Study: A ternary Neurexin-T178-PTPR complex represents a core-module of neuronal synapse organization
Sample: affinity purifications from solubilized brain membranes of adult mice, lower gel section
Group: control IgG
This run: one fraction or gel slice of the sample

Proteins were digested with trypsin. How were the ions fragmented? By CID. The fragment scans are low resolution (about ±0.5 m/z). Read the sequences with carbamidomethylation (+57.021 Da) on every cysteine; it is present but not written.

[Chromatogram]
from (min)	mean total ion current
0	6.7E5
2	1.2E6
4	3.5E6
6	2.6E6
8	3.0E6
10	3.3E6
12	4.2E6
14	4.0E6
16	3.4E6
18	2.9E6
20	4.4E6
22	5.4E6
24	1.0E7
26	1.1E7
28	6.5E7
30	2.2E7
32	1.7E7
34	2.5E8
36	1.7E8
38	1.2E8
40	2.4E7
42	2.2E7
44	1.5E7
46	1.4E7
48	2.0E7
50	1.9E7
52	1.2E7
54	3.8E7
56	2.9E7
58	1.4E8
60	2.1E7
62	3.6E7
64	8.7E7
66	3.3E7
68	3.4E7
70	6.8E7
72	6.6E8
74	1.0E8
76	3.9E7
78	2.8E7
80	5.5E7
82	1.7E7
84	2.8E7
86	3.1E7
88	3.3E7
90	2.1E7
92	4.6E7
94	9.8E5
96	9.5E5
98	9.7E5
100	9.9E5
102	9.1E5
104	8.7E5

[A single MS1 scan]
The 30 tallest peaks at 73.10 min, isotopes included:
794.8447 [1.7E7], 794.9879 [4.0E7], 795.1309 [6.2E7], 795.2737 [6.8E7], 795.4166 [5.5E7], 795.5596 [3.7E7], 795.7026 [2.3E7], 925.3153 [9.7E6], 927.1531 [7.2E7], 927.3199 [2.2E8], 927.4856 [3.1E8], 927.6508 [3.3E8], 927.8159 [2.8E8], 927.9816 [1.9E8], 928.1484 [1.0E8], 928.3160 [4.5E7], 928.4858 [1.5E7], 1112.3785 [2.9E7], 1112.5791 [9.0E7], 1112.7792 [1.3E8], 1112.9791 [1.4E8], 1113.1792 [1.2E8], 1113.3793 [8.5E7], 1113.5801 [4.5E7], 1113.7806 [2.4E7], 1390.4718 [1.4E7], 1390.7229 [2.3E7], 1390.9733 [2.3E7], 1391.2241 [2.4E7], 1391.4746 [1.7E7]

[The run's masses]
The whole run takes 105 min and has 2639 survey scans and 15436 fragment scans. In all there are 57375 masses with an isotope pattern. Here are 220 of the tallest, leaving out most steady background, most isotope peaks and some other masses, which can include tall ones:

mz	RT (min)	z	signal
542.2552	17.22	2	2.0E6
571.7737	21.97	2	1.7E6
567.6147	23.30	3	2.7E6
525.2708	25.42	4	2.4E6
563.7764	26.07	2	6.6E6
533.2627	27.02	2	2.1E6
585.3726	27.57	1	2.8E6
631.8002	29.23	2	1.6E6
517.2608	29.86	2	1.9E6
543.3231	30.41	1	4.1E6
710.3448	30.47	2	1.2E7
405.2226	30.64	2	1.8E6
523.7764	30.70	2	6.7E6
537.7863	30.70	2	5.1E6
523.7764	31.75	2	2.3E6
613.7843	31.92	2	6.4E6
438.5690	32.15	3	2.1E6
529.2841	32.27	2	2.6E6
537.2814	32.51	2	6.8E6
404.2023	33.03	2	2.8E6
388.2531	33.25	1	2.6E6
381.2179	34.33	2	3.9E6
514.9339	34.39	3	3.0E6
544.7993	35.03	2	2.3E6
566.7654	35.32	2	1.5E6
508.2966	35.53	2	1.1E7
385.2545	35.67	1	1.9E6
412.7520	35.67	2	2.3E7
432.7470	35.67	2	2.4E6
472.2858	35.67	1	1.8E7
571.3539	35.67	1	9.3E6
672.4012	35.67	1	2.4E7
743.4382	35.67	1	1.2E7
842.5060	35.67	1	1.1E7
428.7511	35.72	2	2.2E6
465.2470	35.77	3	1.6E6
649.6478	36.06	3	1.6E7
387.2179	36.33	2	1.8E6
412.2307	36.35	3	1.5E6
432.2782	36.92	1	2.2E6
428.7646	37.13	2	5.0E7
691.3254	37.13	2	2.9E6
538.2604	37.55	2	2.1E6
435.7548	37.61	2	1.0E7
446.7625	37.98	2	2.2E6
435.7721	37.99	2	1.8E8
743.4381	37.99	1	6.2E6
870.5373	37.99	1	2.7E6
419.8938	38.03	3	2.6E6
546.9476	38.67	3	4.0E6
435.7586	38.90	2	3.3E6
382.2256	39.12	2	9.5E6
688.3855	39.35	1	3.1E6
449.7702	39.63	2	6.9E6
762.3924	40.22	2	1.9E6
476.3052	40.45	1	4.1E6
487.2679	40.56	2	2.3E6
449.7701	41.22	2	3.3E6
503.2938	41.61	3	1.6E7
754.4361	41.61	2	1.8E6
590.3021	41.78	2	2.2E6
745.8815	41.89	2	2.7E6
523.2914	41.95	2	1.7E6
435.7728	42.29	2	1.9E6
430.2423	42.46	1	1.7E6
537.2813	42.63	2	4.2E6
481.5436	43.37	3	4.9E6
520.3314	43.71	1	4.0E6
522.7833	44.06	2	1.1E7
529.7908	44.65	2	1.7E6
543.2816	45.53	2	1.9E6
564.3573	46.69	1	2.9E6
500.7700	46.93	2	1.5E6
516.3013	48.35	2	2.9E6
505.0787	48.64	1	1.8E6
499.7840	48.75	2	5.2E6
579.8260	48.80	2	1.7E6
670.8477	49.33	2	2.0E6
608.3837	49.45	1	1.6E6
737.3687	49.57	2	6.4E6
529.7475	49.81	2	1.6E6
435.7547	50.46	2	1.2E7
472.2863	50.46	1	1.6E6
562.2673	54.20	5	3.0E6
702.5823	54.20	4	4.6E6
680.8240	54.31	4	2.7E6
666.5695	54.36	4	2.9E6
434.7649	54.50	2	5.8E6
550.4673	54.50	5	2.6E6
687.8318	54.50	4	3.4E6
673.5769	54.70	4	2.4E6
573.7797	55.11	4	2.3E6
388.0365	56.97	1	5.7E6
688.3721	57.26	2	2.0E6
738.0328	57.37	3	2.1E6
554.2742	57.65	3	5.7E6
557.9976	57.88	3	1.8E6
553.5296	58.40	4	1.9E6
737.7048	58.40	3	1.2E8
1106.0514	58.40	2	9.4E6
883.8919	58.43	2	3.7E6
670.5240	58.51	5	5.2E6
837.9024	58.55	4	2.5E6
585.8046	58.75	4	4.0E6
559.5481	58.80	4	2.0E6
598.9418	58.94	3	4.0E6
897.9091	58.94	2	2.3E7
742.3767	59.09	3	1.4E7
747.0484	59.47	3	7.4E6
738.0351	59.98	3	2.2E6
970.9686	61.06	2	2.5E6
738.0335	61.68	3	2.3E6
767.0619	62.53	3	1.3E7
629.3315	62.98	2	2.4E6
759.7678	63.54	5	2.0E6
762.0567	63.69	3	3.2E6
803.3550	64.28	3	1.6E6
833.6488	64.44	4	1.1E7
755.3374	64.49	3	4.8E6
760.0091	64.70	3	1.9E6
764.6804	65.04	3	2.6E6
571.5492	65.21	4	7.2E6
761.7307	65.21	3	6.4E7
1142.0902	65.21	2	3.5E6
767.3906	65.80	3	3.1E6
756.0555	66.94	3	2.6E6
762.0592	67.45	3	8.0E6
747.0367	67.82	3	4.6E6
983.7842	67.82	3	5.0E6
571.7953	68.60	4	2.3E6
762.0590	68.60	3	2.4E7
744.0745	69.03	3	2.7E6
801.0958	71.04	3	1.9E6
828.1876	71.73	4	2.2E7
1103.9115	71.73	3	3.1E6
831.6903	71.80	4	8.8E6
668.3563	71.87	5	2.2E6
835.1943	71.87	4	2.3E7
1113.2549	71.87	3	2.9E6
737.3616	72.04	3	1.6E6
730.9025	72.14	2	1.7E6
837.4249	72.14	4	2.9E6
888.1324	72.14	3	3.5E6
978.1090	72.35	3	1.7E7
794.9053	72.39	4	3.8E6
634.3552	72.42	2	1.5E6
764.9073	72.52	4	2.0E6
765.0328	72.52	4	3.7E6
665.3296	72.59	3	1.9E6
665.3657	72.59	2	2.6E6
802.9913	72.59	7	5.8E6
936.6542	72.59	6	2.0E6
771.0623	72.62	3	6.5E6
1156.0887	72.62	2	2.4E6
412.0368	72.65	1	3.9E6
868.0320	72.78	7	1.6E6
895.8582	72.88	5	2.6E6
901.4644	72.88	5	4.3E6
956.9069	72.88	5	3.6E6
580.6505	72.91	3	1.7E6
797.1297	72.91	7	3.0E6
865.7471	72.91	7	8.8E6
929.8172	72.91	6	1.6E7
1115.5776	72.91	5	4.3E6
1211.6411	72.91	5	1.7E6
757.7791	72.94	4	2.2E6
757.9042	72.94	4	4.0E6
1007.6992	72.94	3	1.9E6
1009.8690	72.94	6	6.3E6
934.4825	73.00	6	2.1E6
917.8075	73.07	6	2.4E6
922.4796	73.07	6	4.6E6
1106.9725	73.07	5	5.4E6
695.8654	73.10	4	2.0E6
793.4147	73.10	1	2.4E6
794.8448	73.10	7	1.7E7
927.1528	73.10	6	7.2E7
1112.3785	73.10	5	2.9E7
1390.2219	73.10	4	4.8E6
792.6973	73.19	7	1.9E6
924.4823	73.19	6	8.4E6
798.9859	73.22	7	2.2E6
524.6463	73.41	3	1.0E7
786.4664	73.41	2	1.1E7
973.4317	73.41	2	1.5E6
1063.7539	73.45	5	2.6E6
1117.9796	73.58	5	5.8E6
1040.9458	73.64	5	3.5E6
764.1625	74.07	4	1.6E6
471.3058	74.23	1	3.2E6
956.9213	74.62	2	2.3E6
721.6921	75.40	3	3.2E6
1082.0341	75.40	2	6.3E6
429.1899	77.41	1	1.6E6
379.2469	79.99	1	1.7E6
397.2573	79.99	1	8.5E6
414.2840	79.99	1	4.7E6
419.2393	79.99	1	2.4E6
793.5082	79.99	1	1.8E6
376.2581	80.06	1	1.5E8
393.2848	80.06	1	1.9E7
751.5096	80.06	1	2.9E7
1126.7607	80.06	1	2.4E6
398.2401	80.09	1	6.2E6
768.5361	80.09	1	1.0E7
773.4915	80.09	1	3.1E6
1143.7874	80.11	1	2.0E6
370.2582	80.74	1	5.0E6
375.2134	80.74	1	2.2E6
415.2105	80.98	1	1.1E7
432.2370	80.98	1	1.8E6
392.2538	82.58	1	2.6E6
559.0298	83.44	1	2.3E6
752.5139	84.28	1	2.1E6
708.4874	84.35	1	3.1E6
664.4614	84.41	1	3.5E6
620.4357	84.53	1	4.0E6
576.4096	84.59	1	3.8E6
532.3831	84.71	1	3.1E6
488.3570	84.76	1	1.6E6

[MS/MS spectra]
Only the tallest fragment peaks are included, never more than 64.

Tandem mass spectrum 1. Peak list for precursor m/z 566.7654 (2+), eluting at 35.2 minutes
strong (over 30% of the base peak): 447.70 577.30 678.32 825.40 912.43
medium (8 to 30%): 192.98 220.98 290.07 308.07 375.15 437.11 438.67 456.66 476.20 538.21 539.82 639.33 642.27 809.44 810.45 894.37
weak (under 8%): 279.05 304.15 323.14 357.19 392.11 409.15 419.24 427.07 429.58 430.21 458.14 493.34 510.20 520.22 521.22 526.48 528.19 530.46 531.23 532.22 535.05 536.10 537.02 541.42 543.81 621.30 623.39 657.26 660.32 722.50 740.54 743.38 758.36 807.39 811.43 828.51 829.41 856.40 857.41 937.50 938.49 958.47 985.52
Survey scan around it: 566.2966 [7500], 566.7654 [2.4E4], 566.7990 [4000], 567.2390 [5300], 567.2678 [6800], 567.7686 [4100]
Annotation:
447.70	y8-H2O++
678.32	y6
577.30	y5
912.43	y8
825.40	y7
476.20	y4
437.11	b4-H2O
375.15	y3
538.21	b5-H2O or y9++
308.07	b3
290.07	b3-H2O
192.98	a2
220.98	b2
894.37	y8-H2O
639.33	b6-H2O
456.66	y8++
657.26	b6
304.15	y2
807.39	y7-H2O
528.19	a5
758.36	b7
458.14	y4-H2O
427.07	a4
958.47	b9
660.32	y6-H2O
357.19	y3-H2O
Potential peptides:
1. GYSFTTTAER	99%
Source protein: Actin, cytoplasmic 1 (Actb, P60710) (or a close relative)

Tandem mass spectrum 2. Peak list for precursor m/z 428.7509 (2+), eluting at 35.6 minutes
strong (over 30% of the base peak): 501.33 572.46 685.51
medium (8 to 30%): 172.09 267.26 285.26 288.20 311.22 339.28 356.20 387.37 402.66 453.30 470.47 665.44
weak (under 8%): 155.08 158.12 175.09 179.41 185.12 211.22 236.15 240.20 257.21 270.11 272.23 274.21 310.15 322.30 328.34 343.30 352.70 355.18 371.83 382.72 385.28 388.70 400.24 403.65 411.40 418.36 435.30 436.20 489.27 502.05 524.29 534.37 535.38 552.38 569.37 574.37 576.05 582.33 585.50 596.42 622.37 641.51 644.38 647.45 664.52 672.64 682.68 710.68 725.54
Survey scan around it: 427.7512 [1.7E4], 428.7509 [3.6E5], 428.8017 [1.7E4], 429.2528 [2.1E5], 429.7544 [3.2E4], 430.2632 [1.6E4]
Annotation:
572.46	y5
501.33	y4
685.51	y6
288.20	y2
339.28	b4-NH3
285.26	b3
172.09	b2
387.37	y3
356.20	b4
267.26	b3-H2O
665.44	b7-NH3
453.30	b5-NH3
155.08	b2-NH3
552.38	b6-NH3
343.30	y6++
175.09	y1
257.21	a3
569.37	b6
158.12	y1-NH3
Potential peptides:
1. GNLANVIR	99%
Source protein: ADP/ATP translocase 1 (Slc25a4, P48962) (or a close relative)

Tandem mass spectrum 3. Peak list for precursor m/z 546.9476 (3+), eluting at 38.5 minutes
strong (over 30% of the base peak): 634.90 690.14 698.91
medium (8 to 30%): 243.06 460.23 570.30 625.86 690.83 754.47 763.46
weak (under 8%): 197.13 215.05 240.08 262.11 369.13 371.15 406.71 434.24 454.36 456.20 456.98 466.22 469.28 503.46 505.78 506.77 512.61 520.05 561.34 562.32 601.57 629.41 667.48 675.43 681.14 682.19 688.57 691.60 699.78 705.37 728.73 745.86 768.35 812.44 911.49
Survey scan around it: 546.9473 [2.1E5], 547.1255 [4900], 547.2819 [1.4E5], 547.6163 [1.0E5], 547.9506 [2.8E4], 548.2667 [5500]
Annotation:
698.91	y12++
634.90	y11++
763.46	y13++
754.47	y13-H2O++
690.83	y12-NH3++
243.06	b2
625.86	y11-H2O++
570.30	y10++
456.20	y8++
505.78	y9++
812.44	y7
466.22	y12+++
675.43	y6
562.32	y5
561.34	y10-H2O++
371.15	b3
434.24	y4
911.49	y8
Potential peptides:
1. LEQEEVVHLQATDK	99%
Source protein: Complement C1q subcomponent subunit B (C1qb, P14106)

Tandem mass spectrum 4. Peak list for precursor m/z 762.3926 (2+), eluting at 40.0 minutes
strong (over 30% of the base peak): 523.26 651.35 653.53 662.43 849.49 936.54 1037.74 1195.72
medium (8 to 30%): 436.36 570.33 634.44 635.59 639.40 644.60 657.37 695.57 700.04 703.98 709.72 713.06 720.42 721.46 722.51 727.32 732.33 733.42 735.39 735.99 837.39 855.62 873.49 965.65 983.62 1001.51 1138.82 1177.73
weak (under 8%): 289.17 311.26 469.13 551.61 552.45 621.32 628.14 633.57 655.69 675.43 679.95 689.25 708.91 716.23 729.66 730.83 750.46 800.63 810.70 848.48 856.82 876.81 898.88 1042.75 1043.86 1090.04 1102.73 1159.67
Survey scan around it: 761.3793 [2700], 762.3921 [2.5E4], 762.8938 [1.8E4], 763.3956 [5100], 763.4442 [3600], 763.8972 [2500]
Annotation:
651.35	y5
653.53	y12-H2O++
936.54	y8
523.26	y4
1037.74	y9
662.43	y12++
849.49	y7
1195.72	y11
713.06	y13++
1001.51	b10
855.62	b9-H2O
436.36	y3
733.42	y6-NH3
1138.82	y10
1177.73	y11-H2O
732.33	y6-H2O
570.33	b6-H2O
873.49	b9
634.44	y5-NH3
657.37	b7-H2O
983.62	b10-H2O
289.17	y2
750.46	y6
675.43	b7
311.26	b3-H2O
Potential peptides:
1. VTQGTTSVVQSFNR	99%

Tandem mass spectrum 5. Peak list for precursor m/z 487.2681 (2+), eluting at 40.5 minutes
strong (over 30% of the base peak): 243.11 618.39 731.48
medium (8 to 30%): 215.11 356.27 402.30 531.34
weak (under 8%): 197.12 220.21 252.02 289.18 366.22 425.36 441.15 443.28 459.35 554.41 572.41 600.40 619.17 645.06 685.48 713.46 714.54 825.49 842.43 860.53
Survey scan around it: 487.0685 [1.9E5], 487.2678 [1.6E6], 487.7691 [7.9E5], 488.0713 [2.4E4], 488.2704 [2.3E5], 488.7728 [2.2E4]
Annotation:
731.48	y6
618.39	y5
243.11	b2
215.11	a2
402.30	y3
531.34	y4
356.27	b3
366.22	y6++
860.53	y7
572.41	b5
289.18	y2
443.28	b4
842.43	y7-H2O
713.46	y6-H2O
600.40	y5-H2O
685.48	b6
Potential peptides:
1. IEISELNR	99%
Source protein: Keratin, type II cytoskeletal 1 (KRT1, P04264, Homo sapiens) (or a close relative), a common contaminant

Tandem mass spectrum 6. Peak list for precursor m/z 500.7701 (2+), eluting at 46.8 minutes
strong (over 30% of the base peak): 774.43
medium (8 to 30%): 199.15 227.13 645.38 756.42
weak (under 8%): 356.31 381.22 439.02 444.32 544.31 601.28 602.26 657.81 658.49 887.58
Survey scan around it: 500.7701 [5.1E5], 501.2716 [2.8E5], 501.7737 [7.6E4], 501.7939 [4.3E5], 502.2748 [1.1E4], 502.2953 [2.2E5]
Annotation:
774.43	y6
199.15	a2
227.13	b2
645.38	y5
756.42	y6-H2O
887.58	y7
544.31	y4
444.32	y7++
381.22	y3
356.31	b3
Potential peptides:
1. LIETYFSK	99%
Source protein: Myelin proteolipid protein (Plp1, P60202)

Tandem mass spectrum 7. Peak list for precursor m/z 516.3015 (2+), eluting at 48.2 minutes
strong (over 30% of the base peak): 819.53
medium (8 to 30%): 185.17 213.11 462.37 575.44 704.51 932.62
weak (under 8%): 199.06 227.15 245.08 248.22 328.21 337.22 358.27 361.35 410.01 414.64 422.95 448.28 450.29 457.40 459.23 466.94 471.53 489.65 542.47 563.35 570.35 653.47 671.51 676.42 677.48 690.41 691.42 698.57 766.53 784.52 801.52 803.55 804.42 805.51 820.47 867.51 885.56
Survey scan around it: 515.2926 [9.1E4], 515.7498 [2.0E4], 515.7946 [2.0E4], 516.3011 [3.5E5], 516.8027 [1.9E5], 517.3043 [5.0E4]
Annotation:
819.53	y7
185.17	a2
462.37	y4
213.11	b2
932.62	y8
704.51	y6
575.44	y5
801.52	y7-H2O
457.40	b4
570.35	b5
328.21	b3
361.35	y3
466.94	y8++
820.47	y7 isotope
Potential peptides:
1. VLDELTLTK	99%
Source protein: Keratin, type I cytoskeletal 10 (KRT10, P13645, Homo sapiens) (or a close relative), a common contaminant

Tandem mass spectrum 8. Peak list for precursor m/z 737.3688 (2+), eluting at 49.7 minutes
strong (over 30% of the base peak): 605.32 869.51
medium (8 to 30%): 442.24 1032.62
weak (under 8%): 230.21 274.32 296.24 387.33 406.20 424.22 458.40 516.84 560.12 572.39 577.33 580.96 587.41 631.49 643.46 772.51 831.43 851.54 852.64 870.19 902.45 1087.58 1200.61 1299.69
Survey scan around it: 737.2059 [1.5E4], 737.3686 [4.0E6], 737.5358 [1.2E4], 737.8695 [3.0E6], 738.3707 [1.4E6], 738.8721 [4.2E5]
Annotation:
869.51	y8
605.32	b5
442.24	b4
1032.62	y9
1299.69	b12
572.39	y5
424.22	b4-H2O
577.33	a5
631.49	y11++
643.46	y6
1200.61	b11
387.33	y3
851.54	y8-H2O
1087.58	b10
458.40	y4
902.45	b8
831.43	b7
852.64	y8-H2O isotope
274.32	y2
Potential peptides:
1. (-17.03)-QTTQYPEANALVR	99%
Source protein: Complement C1q subcomponent subunit C (C1qc, Q02105)

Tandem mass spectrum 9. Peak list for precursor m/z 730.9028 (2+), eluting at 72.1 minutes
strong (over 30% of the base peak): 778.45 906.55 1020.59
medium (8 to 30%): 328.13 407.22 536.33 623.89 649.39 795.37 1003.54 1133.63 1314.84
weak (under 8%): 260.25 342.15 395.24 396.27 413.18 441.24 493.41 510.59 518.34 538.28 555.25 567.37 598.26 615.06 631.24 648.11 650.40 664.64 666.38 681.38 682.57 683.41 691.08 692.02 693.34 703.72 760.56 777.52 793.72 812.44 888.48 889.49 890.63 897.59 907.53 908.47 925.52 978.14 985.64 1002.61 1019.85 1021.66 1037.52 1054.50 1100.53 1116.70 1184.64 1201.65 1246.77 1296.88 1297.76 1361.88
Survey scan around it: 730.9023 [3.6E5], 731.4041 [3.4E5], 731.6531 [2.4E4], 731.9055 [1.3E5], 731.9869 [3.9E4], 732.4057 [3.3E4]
Annotation:
1020.59	y8
778.45	y6
906.55	y7
536.33	y4
1133.63	y9
623.89	y10++
649.39	y5
328.13	b3
407.22	y3
1314.84	b11
1003.54	y8-NH3
795.37	b7-NH3
925.52	b8
1054.50	b9
666.38	b6-NH3
889.49	y7-NH3
908.47	b8-NH3
812.44	b7
1246.77	y10
441.24	b4
518.34	y4-H2O
1201.65	b10
683.41	b6
555.25	b5
567.37	y9++
1037.52	b9-NH3
760.56	y6-H2O
1021.66	y8 isotope
538.28	b5-NH3
260.25	y2
1184.64	b10-NH3
1297.76	b11-NH3
890.63	y7-NH3 isotope
888.48	y7-H2O
897.59	a8
650.40	y5 isotope
Potential peptides:
1. VDLLNQEIEFLK	99%
Source protein: Keratin, type II cytoskeletal 2 epidermal (KRT2, P35908, Homo sapiens) (or a close relative), a common contaminant

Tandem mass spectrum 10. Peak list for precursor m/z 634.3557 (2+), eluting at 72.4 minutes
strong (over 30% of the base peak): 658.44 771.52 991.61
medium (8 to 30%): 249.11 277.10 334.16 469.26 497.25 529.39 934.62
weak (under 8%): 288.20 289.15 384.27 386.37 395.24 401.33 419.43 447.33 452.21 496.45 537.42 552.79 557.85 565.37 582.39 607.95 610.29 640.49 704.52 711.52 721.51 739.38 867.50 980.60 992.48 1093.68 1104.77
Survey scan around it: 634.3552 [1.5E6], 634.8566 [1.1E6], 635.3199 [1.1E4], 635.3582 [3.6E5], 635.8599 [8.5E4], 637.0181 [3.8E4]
Annotation:
991.61	y8
771.52	y6
658.44	y5
249.11	a2
469.26	a4
529.39	y4
277.10	b2
934.62	y7
334.16	b3
497.25	b4
582.39	a5
980.60	b8
401.33	y3
288.20	y2
1093.68	b9
552.79	y9++
739.38	b6
1104.77	y9
992.48	y8 isotope
867.50	b7
Potential peptides:
1. YLGYLEQLLR	99%
Source protein: Alpha-S1-casein (CSN1S1, P02662, Bos taurus), a common contaminant

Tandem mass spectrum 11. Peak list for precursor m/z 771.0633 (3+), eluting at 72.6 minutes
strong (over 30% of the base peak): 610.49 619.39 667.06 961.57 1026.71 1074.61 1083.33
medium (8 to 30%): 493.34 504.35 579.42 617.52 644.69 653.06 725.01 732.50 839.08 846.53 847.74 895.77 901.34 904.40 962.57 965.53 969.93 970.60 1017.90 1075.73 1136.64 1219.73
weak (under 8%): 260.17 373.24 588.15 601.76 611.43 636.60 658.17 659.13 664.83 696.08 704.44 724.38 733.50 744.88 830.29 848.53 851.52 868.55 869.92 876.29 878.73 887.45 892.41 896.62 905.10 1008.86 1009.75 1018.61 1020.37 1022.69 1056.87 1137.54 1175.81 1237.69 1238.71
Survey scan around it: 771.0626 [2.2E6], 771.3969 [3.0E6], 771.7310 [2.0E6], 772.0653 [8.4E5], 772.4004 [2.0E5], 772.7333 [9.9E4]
Annotation:
961.57	y8
1083.33	b19++
619.39	b11++
1026.71	b18++
610.49	b11-H2O++
667.06	b12-H2O++
1074.61	y9
846.53	y7
962.57	y8 isotope
653.06	y17+++
965.53	b8
504.35	y4
1136.64	b10
579.42	y10-H2O++
839.08	b15-H2O++
904.40	b16++
1075.73	y9 isotope
493.34	b4
732.50	y6
617.52	y5
851.52	b7
1237.69	b11
1022.69	b9
373.24	y3
704.44	b6
260.17	y2
1137.54	b10 isotope
1238.71	b11 isotope
1175.81	y10
Potential peptides:
1. (+27.99)-IITHPNFNGNTLDNDIMLIK	60%
2. IIT(+27.99)HPNFNGNTLDNDIMLIK	20%
3. something else	20%
Positional isomers that this scan does not fully resolve.
Source protein: Trypsin (P00761, Sus scrofa), a common contaminant

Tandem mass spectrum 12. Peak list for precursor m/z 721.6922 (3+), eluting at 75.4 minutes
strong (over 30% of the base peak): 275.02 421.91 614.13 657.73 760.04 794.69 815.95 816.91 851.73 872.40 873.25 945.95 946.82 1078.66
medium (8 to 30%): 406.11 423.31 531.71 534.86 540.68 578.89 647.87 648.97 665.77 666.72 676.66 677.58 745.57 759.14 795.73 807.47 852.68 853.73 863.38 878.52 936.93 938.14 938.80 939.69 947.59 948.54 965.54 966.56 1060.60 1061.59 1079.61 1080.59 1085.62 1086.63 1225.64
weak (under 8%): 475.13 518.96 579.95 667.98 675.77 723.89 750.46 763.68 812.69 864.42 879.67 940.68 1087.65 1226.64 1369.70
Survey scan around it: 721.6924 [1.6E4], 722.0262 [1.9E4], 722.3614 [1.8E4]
Annotation:
872.40	b16++
945.95	b17++
1078.66	b10
851.73	y8
794.69	y7
1085.62	y10
1079.61	b10 isotope
852.68	y8 isotope
938.80	y9
759.14	b14++
1086.63	y10 isotope
939.69	y9 isotope
795.73	y7 isotope
965.54	b9
863.38	b16-H2O++
936.93	b17-H2O++
676.66	b13-H2O++
878.52	b8
1225.64	b11
966.56	b9 isotope
745.57	b7-H2O
1226.64	b11 isotope
763.68	b7
879.67	b8 isotope
1369.70	b13
Potential peptides:
1. IYQGTEADSIFSGFLIFPSA	90%
Source protein: Complement C1q subcomponent subunit A (C1qa, P98086)

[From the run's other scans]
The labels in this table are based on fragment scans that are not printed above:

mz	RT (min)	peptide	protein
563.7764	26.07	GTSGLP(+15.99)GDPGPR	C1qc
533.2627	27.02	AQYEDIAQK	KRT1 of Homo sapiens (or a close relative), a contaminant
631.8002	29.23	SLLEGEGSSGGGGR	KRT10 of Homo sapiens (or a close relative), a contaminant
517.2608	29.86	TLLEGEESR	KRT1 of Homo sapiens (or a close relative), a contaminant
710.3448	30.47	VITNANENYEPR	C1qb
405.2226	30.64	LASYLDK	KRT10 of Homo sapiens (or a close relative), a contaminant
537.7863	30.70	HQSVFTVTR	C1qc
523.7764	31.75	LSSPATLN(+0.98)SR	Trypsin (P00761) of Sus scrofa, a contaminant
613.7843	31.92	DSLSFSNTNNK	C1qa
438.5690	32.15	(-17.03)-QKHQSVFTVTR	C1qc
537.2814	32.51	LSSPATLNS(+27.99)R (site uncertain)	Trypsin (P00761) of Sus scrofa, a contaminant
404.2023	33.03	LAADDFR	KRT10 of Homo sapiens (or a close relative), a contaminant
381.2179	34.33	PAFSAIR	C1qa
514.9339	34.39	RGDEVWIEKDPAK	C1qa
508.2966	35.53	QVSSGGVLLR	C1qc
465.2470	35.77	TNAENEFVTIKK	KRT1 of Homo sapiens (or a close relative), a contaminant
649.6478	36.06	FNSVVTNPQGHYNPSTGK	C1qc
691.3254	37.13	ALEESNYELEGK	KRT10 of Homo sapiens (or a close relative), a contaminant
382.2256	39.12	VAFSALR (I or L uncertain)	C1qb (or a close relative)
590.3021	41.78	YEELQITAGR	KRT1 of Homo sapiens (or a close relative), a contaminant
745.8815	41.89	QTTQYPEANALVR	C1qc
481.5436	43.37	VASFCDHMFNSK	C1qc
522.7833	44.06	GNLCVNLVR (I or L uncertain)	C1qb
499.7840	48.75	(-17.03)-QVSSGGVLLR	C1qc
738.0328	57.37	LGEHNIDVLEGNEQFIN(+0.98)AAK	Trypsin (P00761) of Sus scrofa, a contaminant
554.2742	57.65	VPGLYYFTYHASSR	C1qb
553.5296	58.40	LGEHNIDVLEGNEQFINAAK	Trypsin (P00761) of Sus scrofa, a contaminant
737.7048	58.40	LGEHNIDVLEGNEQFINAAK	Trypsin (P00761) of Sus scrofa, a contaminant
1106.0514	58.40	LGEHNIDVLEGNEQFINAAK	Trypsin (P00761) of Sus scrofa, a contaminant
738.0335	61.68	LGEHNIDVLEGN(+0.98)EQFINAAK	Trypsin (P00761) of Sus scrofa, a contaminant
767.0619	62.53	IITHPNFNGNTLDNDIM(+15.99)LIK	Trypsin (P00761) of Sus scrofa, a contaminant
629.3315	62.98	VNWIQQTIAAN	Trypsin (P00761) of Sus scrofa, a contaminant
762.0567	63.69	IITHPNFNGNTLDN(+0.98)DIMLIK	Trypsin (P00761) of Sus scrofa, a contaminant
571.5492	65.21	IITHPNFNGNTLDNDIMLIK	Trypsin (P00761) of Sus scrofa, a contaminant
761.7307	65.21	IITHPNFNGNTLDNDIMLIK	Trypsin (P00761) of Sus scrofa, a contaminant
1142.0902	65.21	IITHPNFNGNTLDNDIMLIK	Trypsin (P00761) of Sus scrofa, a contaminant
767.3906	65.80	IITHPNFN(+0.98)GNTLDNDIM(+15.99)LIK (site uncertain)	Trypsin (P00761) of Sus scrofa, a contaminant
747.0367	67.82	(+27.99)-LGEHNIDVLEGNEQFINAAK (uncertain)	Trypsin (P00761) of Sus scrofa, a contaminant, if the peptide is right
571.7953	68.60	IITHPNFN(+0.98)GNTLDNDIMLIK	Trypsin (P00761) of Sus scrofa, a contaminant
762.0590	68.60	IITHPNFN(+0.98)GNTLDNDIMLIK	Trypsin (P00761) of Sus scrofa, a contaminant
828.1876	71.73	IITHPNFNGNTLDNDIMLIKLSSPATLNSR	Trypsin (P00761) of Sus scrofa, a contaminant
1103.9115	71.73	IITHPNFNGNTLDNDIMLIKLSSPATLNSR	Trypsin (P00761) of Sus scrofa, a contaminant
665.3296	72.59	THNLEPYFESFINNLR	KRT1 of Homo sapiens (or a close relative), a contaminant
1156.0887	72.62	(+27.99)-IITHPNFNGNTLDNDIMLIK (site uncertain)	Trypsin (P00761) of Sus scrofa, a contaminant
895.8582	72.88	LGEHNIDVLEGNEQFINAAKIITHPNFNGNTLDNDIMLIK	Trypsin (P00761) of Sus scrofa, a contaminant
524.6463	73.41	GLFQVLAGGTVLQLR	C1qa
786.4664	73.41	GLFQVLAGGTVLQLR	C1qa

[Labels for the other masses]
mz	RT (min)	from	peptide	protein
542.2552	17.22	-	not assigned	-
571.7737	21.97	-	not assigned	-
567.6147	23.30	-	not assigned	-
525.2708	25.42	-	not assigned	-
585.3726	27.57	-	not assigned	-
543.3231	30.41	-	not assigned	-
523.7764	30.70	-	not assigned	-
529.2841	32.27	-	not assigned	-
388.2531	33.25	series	probably an ethoxylated polymer, one of a series 44.026 Da apart in neutral mass	-
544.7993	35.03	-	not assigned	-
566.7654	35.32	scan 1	GYSFTTTAER	Actb (or a close relative)
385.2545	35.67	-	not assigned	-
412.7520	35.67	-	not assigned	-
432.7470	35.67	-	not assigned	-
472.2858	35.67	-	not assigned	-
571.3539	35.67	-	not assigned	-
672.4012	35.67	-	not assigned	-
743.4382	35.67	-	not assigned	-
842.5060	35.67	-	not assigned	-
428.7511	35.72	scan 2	GNLANVIR	Slc25a4 (or a close relative)
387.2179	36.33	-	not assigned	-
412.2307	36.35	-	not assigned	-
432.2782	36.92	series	probably an ethoxylated polymer, one of a series 44.026 Da apart in neutral mass	-
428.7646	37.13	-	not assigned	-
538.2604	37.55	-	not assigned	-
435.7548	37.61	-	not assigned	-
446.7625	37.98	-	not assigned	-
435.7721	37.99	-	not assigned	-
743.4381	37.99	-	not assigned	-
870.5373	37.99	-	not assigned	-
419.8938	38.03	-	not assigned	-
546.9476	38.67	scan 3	LEQEEVVHLQATDK	C1qb
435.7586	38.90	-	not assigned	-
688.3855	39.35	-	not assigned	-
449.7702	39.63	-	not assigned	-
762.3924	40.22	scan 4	VTQGTTSVVQSFNR	-
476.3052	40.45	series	probably an ethoxylated polymer, one of a series 44.026 Da apart in neutral mass	-
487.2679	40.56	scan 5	IEISELNR	KRT1 of Homo sapiens (or a close relative), a contaminant
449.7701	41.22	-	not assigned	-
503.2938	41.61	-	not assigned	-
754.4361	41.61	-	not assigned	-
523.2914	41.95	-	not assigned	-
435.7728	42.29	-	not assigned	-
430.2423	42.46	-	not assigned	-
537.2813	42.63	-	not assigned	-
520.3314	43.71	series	probably an ethoxylated polymer, one of a series 44.026 Da apart in neutral mass	-
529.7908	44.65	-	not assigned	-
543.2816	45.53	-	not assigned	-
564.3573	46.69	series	probably an ethoxylated polymer, one of a series 44.026 Da apart in neutral mass	-
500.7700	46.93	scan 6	LIETYFSK	Plp1
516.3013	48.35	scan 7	VLDELTLTK	KRT10 of Homo sapiens (or a close relative), a contaminant
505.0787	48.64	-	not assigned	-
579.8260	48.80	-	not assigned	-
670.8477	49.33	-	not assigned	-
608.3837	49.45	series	probably an ethoxylated polymer, one of a series 44.026 Da apart in neutral mass	-
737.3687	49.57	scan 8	(-17.03)-QTTQYPEANALVR	C1qc
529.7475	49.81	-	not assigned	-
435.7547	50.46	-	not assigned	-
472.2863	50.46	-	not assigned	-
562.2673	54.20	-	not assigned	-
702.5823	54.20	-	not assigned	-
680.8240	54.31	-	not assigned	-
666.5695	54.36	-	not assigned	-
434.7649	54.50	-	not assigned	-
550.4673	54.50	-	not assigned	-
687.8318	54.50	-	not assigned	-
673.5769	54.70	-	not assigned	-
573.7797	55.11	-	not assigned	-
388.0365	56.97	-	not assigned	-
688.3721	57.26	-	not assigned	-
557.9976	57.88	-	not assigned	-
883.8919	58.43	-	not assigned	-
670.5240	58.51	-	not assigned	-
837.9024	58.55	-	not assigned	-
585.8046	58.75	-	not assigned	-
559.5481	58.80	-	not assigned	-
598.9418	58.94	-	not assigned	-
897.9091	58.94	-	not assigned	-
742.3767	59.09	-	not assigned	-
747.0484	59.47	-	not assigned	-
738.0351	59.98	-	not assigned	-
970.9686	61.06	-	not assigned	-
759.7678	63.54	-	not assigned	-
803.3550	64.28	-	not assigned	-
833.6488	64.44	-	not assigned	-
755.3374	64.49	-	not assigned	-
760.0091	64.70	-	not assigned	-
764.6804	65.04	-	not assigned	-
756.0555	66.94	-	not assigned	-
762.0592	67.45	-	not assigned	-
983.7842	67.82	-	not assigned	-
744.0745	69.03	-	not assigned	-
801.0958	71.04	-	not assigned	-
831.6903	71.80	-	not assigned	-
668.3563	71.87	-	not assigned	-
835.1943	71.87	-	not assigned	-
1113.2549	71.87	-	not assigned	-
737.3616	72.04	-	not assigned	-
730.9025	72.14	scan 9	VDLLNQEIEFLK	KRT2 of Homo sapiens (or a close relative), a contaminant
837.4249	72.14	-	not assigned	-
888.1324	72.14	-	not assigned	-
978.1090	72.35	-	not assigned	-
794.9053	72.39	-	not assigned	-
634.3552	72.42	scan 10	YLGYLEQLLR	CSN1S1 of Bos taurus, a contaminant
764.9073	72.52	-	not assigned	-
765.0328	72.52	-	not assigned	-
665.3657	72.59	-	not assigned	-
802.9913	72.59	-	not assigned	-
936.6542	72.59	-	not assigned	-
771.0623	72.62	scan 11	(+27.99)-IITHPNFNGNTLDNDIMLIK (site uncertain)	Trypsin (P00761) of Sus scrofa, a contaminant
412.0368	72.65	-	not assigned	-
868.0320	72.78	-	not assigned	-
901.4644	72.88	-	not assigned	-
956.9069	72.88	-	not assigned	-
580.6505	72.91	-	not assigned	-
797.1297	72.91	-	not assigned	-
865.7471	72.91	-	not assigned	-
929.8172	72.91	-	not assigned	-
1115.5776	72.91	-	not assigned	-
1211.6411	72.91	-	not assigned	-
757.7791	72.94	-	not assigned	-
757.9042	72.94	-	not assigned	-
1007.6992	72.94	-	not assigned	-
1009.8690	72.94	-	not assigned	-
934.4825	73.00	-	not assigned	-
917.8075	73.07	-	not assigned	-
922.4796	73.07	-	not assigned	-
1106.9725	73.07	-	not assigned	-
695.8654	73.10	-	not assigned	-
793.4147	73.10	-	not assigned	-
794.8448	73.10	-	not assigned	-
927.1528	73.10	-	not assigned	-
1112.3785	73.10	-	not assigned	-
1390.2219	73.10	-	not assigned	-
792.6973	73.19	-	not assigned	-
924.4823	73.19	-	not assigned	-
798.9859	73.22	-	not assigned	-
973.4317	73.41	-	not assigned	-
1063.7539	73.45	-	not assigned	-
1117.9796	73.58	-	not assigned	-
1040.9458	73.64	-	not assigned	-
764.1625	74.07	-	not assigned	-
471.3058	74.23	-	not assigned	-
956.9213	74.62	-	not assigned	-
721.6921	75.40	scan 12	IYQGTEADSIFSGFLIFPSA	C1qa
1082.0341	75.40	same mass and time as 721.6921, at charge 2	IYQGTEADSIFSGFLIFPSA	C1qa
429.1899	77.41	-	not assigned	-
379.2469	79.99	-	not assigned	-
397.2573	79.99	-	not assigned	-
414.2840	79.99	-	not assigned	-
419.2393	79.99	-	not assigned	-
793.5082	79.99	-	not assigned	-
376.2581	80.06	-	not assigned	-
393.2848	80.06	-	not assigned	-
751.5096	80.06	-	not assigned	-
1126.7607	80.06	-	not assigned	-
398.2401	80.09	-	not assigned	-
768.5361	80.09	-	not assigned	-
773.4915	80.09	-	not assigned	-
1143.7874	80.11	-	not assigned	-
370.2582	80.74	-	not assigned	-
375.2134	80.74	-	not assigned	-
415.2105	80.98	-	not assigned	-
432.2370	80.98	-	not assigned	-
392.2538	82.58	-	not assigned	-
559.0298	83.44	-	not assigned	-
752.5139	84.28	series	probably an ethoxylated polymer, one of a series 44.026 Da apart in neutral mass	-
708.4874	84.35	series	probably an ethoxylated polymer, one of a series 44.026 Da apart in neutral mass	-
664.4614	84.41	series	probably an ethoxylated polymer, one of a series 44.026 Da apart in neutral mass	-
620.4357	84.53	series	probably an ethoxylated polymer, one of a series 44.026 Da apart in neutral mass	-
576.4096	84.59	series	probably an ethoxylated polymer, one of a series 44.026 Da apart in neutral mass	-
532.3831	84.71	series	probably an ethoxylated polymer, one of a series 44.026 Da apart in neutral mass	-
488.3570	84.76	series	probably an ethoxylated polymer, one of a series 44.026 Da apart in neutral mass	-

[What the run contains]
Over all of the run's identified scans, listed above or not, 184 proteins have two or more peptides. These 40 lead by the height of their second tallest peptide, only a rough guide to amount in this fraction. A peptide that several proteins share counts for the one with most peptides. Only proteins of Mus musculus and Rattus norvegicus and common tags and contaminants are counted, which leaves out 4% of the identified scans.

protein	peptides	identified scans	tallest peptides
Trypsin (P00761, Sus scrofa), a common contaminant	48	444	2.4E8 1.2E8 1.2E8
Complement C1q subcomponent subunit B (C1qb, P14106)	20	73	1.6E7 1.2E7 1.1E7
Complement C1q subcomponent subunit C (C1qc, Q02105)	18	82	1.6E7 1.1E7 6.6E6
Complement C1q subcomponent subunit A (C1qa, P98086)	13	39	1.1E7 6.4E6 4.8E6
Keratin, type I cytoskeletal 10 (KRT10, P13645, Homo sapiens), a common contaminant	38	84	2.9E6 2.9E6 2.8E6
Keratin, type II cytoskeletal 1 (KRT1, P04264, Homo sapiens), a common contaminant	63	140	7.1E6 2.7E6 2.3E6
ADP/ATP translocase 1 (Slc25a4, P48962)	26	38	2.2E6 1.7E6 1.6E6
Actin, cytoplasmic 1 (Actb, P60710)	20	48	1.5E6 1.5E6 1.2E6
Albumin (ALB, P02769, Bos taurus), a common contaminant	31	71	1.9E6 1.4E6 1.3E6
Keratin, type I cytoskeletal 14 (KRT14, P02533, Homo sapiens), a common contaminant	31	54	2.0E6 1.4E6 4.8E5
Keratin, type I cytoskeletal 9 (KRT9, P35527, Homo sapiens), a common contaminant	43	80	3.0E6 1.3E6 5.7E5
Alpha-S1-casein (CSN1S1, P02662, Bos taurus), a common contaminant	7	10	1.5E6 1.0E6 1.3E5
Myelin proteolipid protein (Plp1, P60202)	6	7	1.5E6 9.8E5 6.8E5
Keratin, type II cytoskeletal 2 epidermal (KRT2, P35908, Homo sapiens), a common contaminant	36	57	1.7E6 8.5E5 5.9E5
Guanine nucleotide-binding protein G(o) subunit alpha (Gnao1, P18872)	18	33	8.3E5 8.2E5 8.1E5
ADP/ATP translocase 2 (Slc25a5, P51881)	12	17	8.6E5 7.9E5 6.3E5
Igk protein (Igk, Q58EU8)	30	53	1.1E6 7.4E5 4.9E5
ATP synthase F(1) complex subunit gamma, mitochondrial (Atp5f1c, Q91VR2)	11	16	6.6E5 6.4E5 4.9E5
2',3'-cyclic-nucleotide 3'-phosphodiesterase (Cnp, P16330)	32	57	7.9E5 6.1E5 5.5E5
Solute carrier family 25 member 3 (Slc25a3, Q8VEM8)	14	19	6.1E5 4.6E5 4.4E5
Myelin basic protein (Mbp, P02688, Rattus norvegicus)	10	18	6.8E5 4.4E5 4.0E5
Calcium/calmodulin-dependent protein kinase type II subunit alpha (Camk2a, P11798)	21	29	4.3E5 3.9E5 3.8E5
Igk protein (Igk, I6L978)	3	3	6.0E5 3.3E5 3.5E4
Keratin, type I cytoskeletal 16 (KRT16, P08779, Homo sapiens), a common contaminant	16	25	3.6E5 3.2E5 2.6E5
Ras-related protein Rab-3A (Rab3a, P63011)	10	14	3.5E5 3.2E5 2.7E5
Immunoglobulin kappa chain variable 6-17 (Igkv6-17, P01633)	4	5	3.2E5 3.1E5 2.0E5
ATP synthase F(0) complex subunit f, mitochondrial (Atp5mf, P56135)	3	4	2.7E5 2.7E5 1.9E5
Glyceraldehyde-3-phosphate dehydrogenase (Gapdh, P16858)	11	18	3.8E5 2.5E5 2.3E5
Immunoglobulin kappa chain variable 12-41 (Igkv12-41, P01635)	2	2	7.4E5 2.0E5
Guanine nucleotide-binding protein G(I)/G(S)/G(T) subunit beta-1 (Gnb1, P62874)	8	8	2.2E5 1.8E5 1.1E5
ENSMUSG00000076577 protein (Igkv8-30, Q52L64)	11	13	7.7E5 1.7E5 1.1E5
Keratin, type II cytoskeletal 5 (KRT5, P13647, Homo sapiens), a common contaminant	13	14	3.1E5 1.6E5 1.3E5
Synaptotagmin-1 (Syt1, P46096)	11	12	1.9E5 1.6E5 1.3E5
Sideroflexin-3 (Sfxn3, Q91V61)	8	10	1.7E5 1.6E5 1.4E5
Microtubule-associated protein 1B (Map1b, P14873)	6	8	5.5E5 1.6E5 1.2E5
Keratin, type II cytoskeletal 5 (Krt5, Q922U2), a common contaminant	12	16	1.8E5 1.5E5 9.0E4
Igh protein (Igh, Q58E56)	8	12	2.1E5 1.5E5 1.0E5
Sodium/potassium-transporting ATPase subunit beta-1 (Atp1b1, P14094)	5	6	2.6E5 1.5E5 5.8E4
Acetyl-CoA acetyltransferase, mitochondrial (Acat1, Q8QZT1)	12	14	1.9E5 1.4E5 7.9E4
Large ribosomal subunit protein eL22 (Rpl22, P67984)	4	4	3.0E5 1.4E5 6.7E4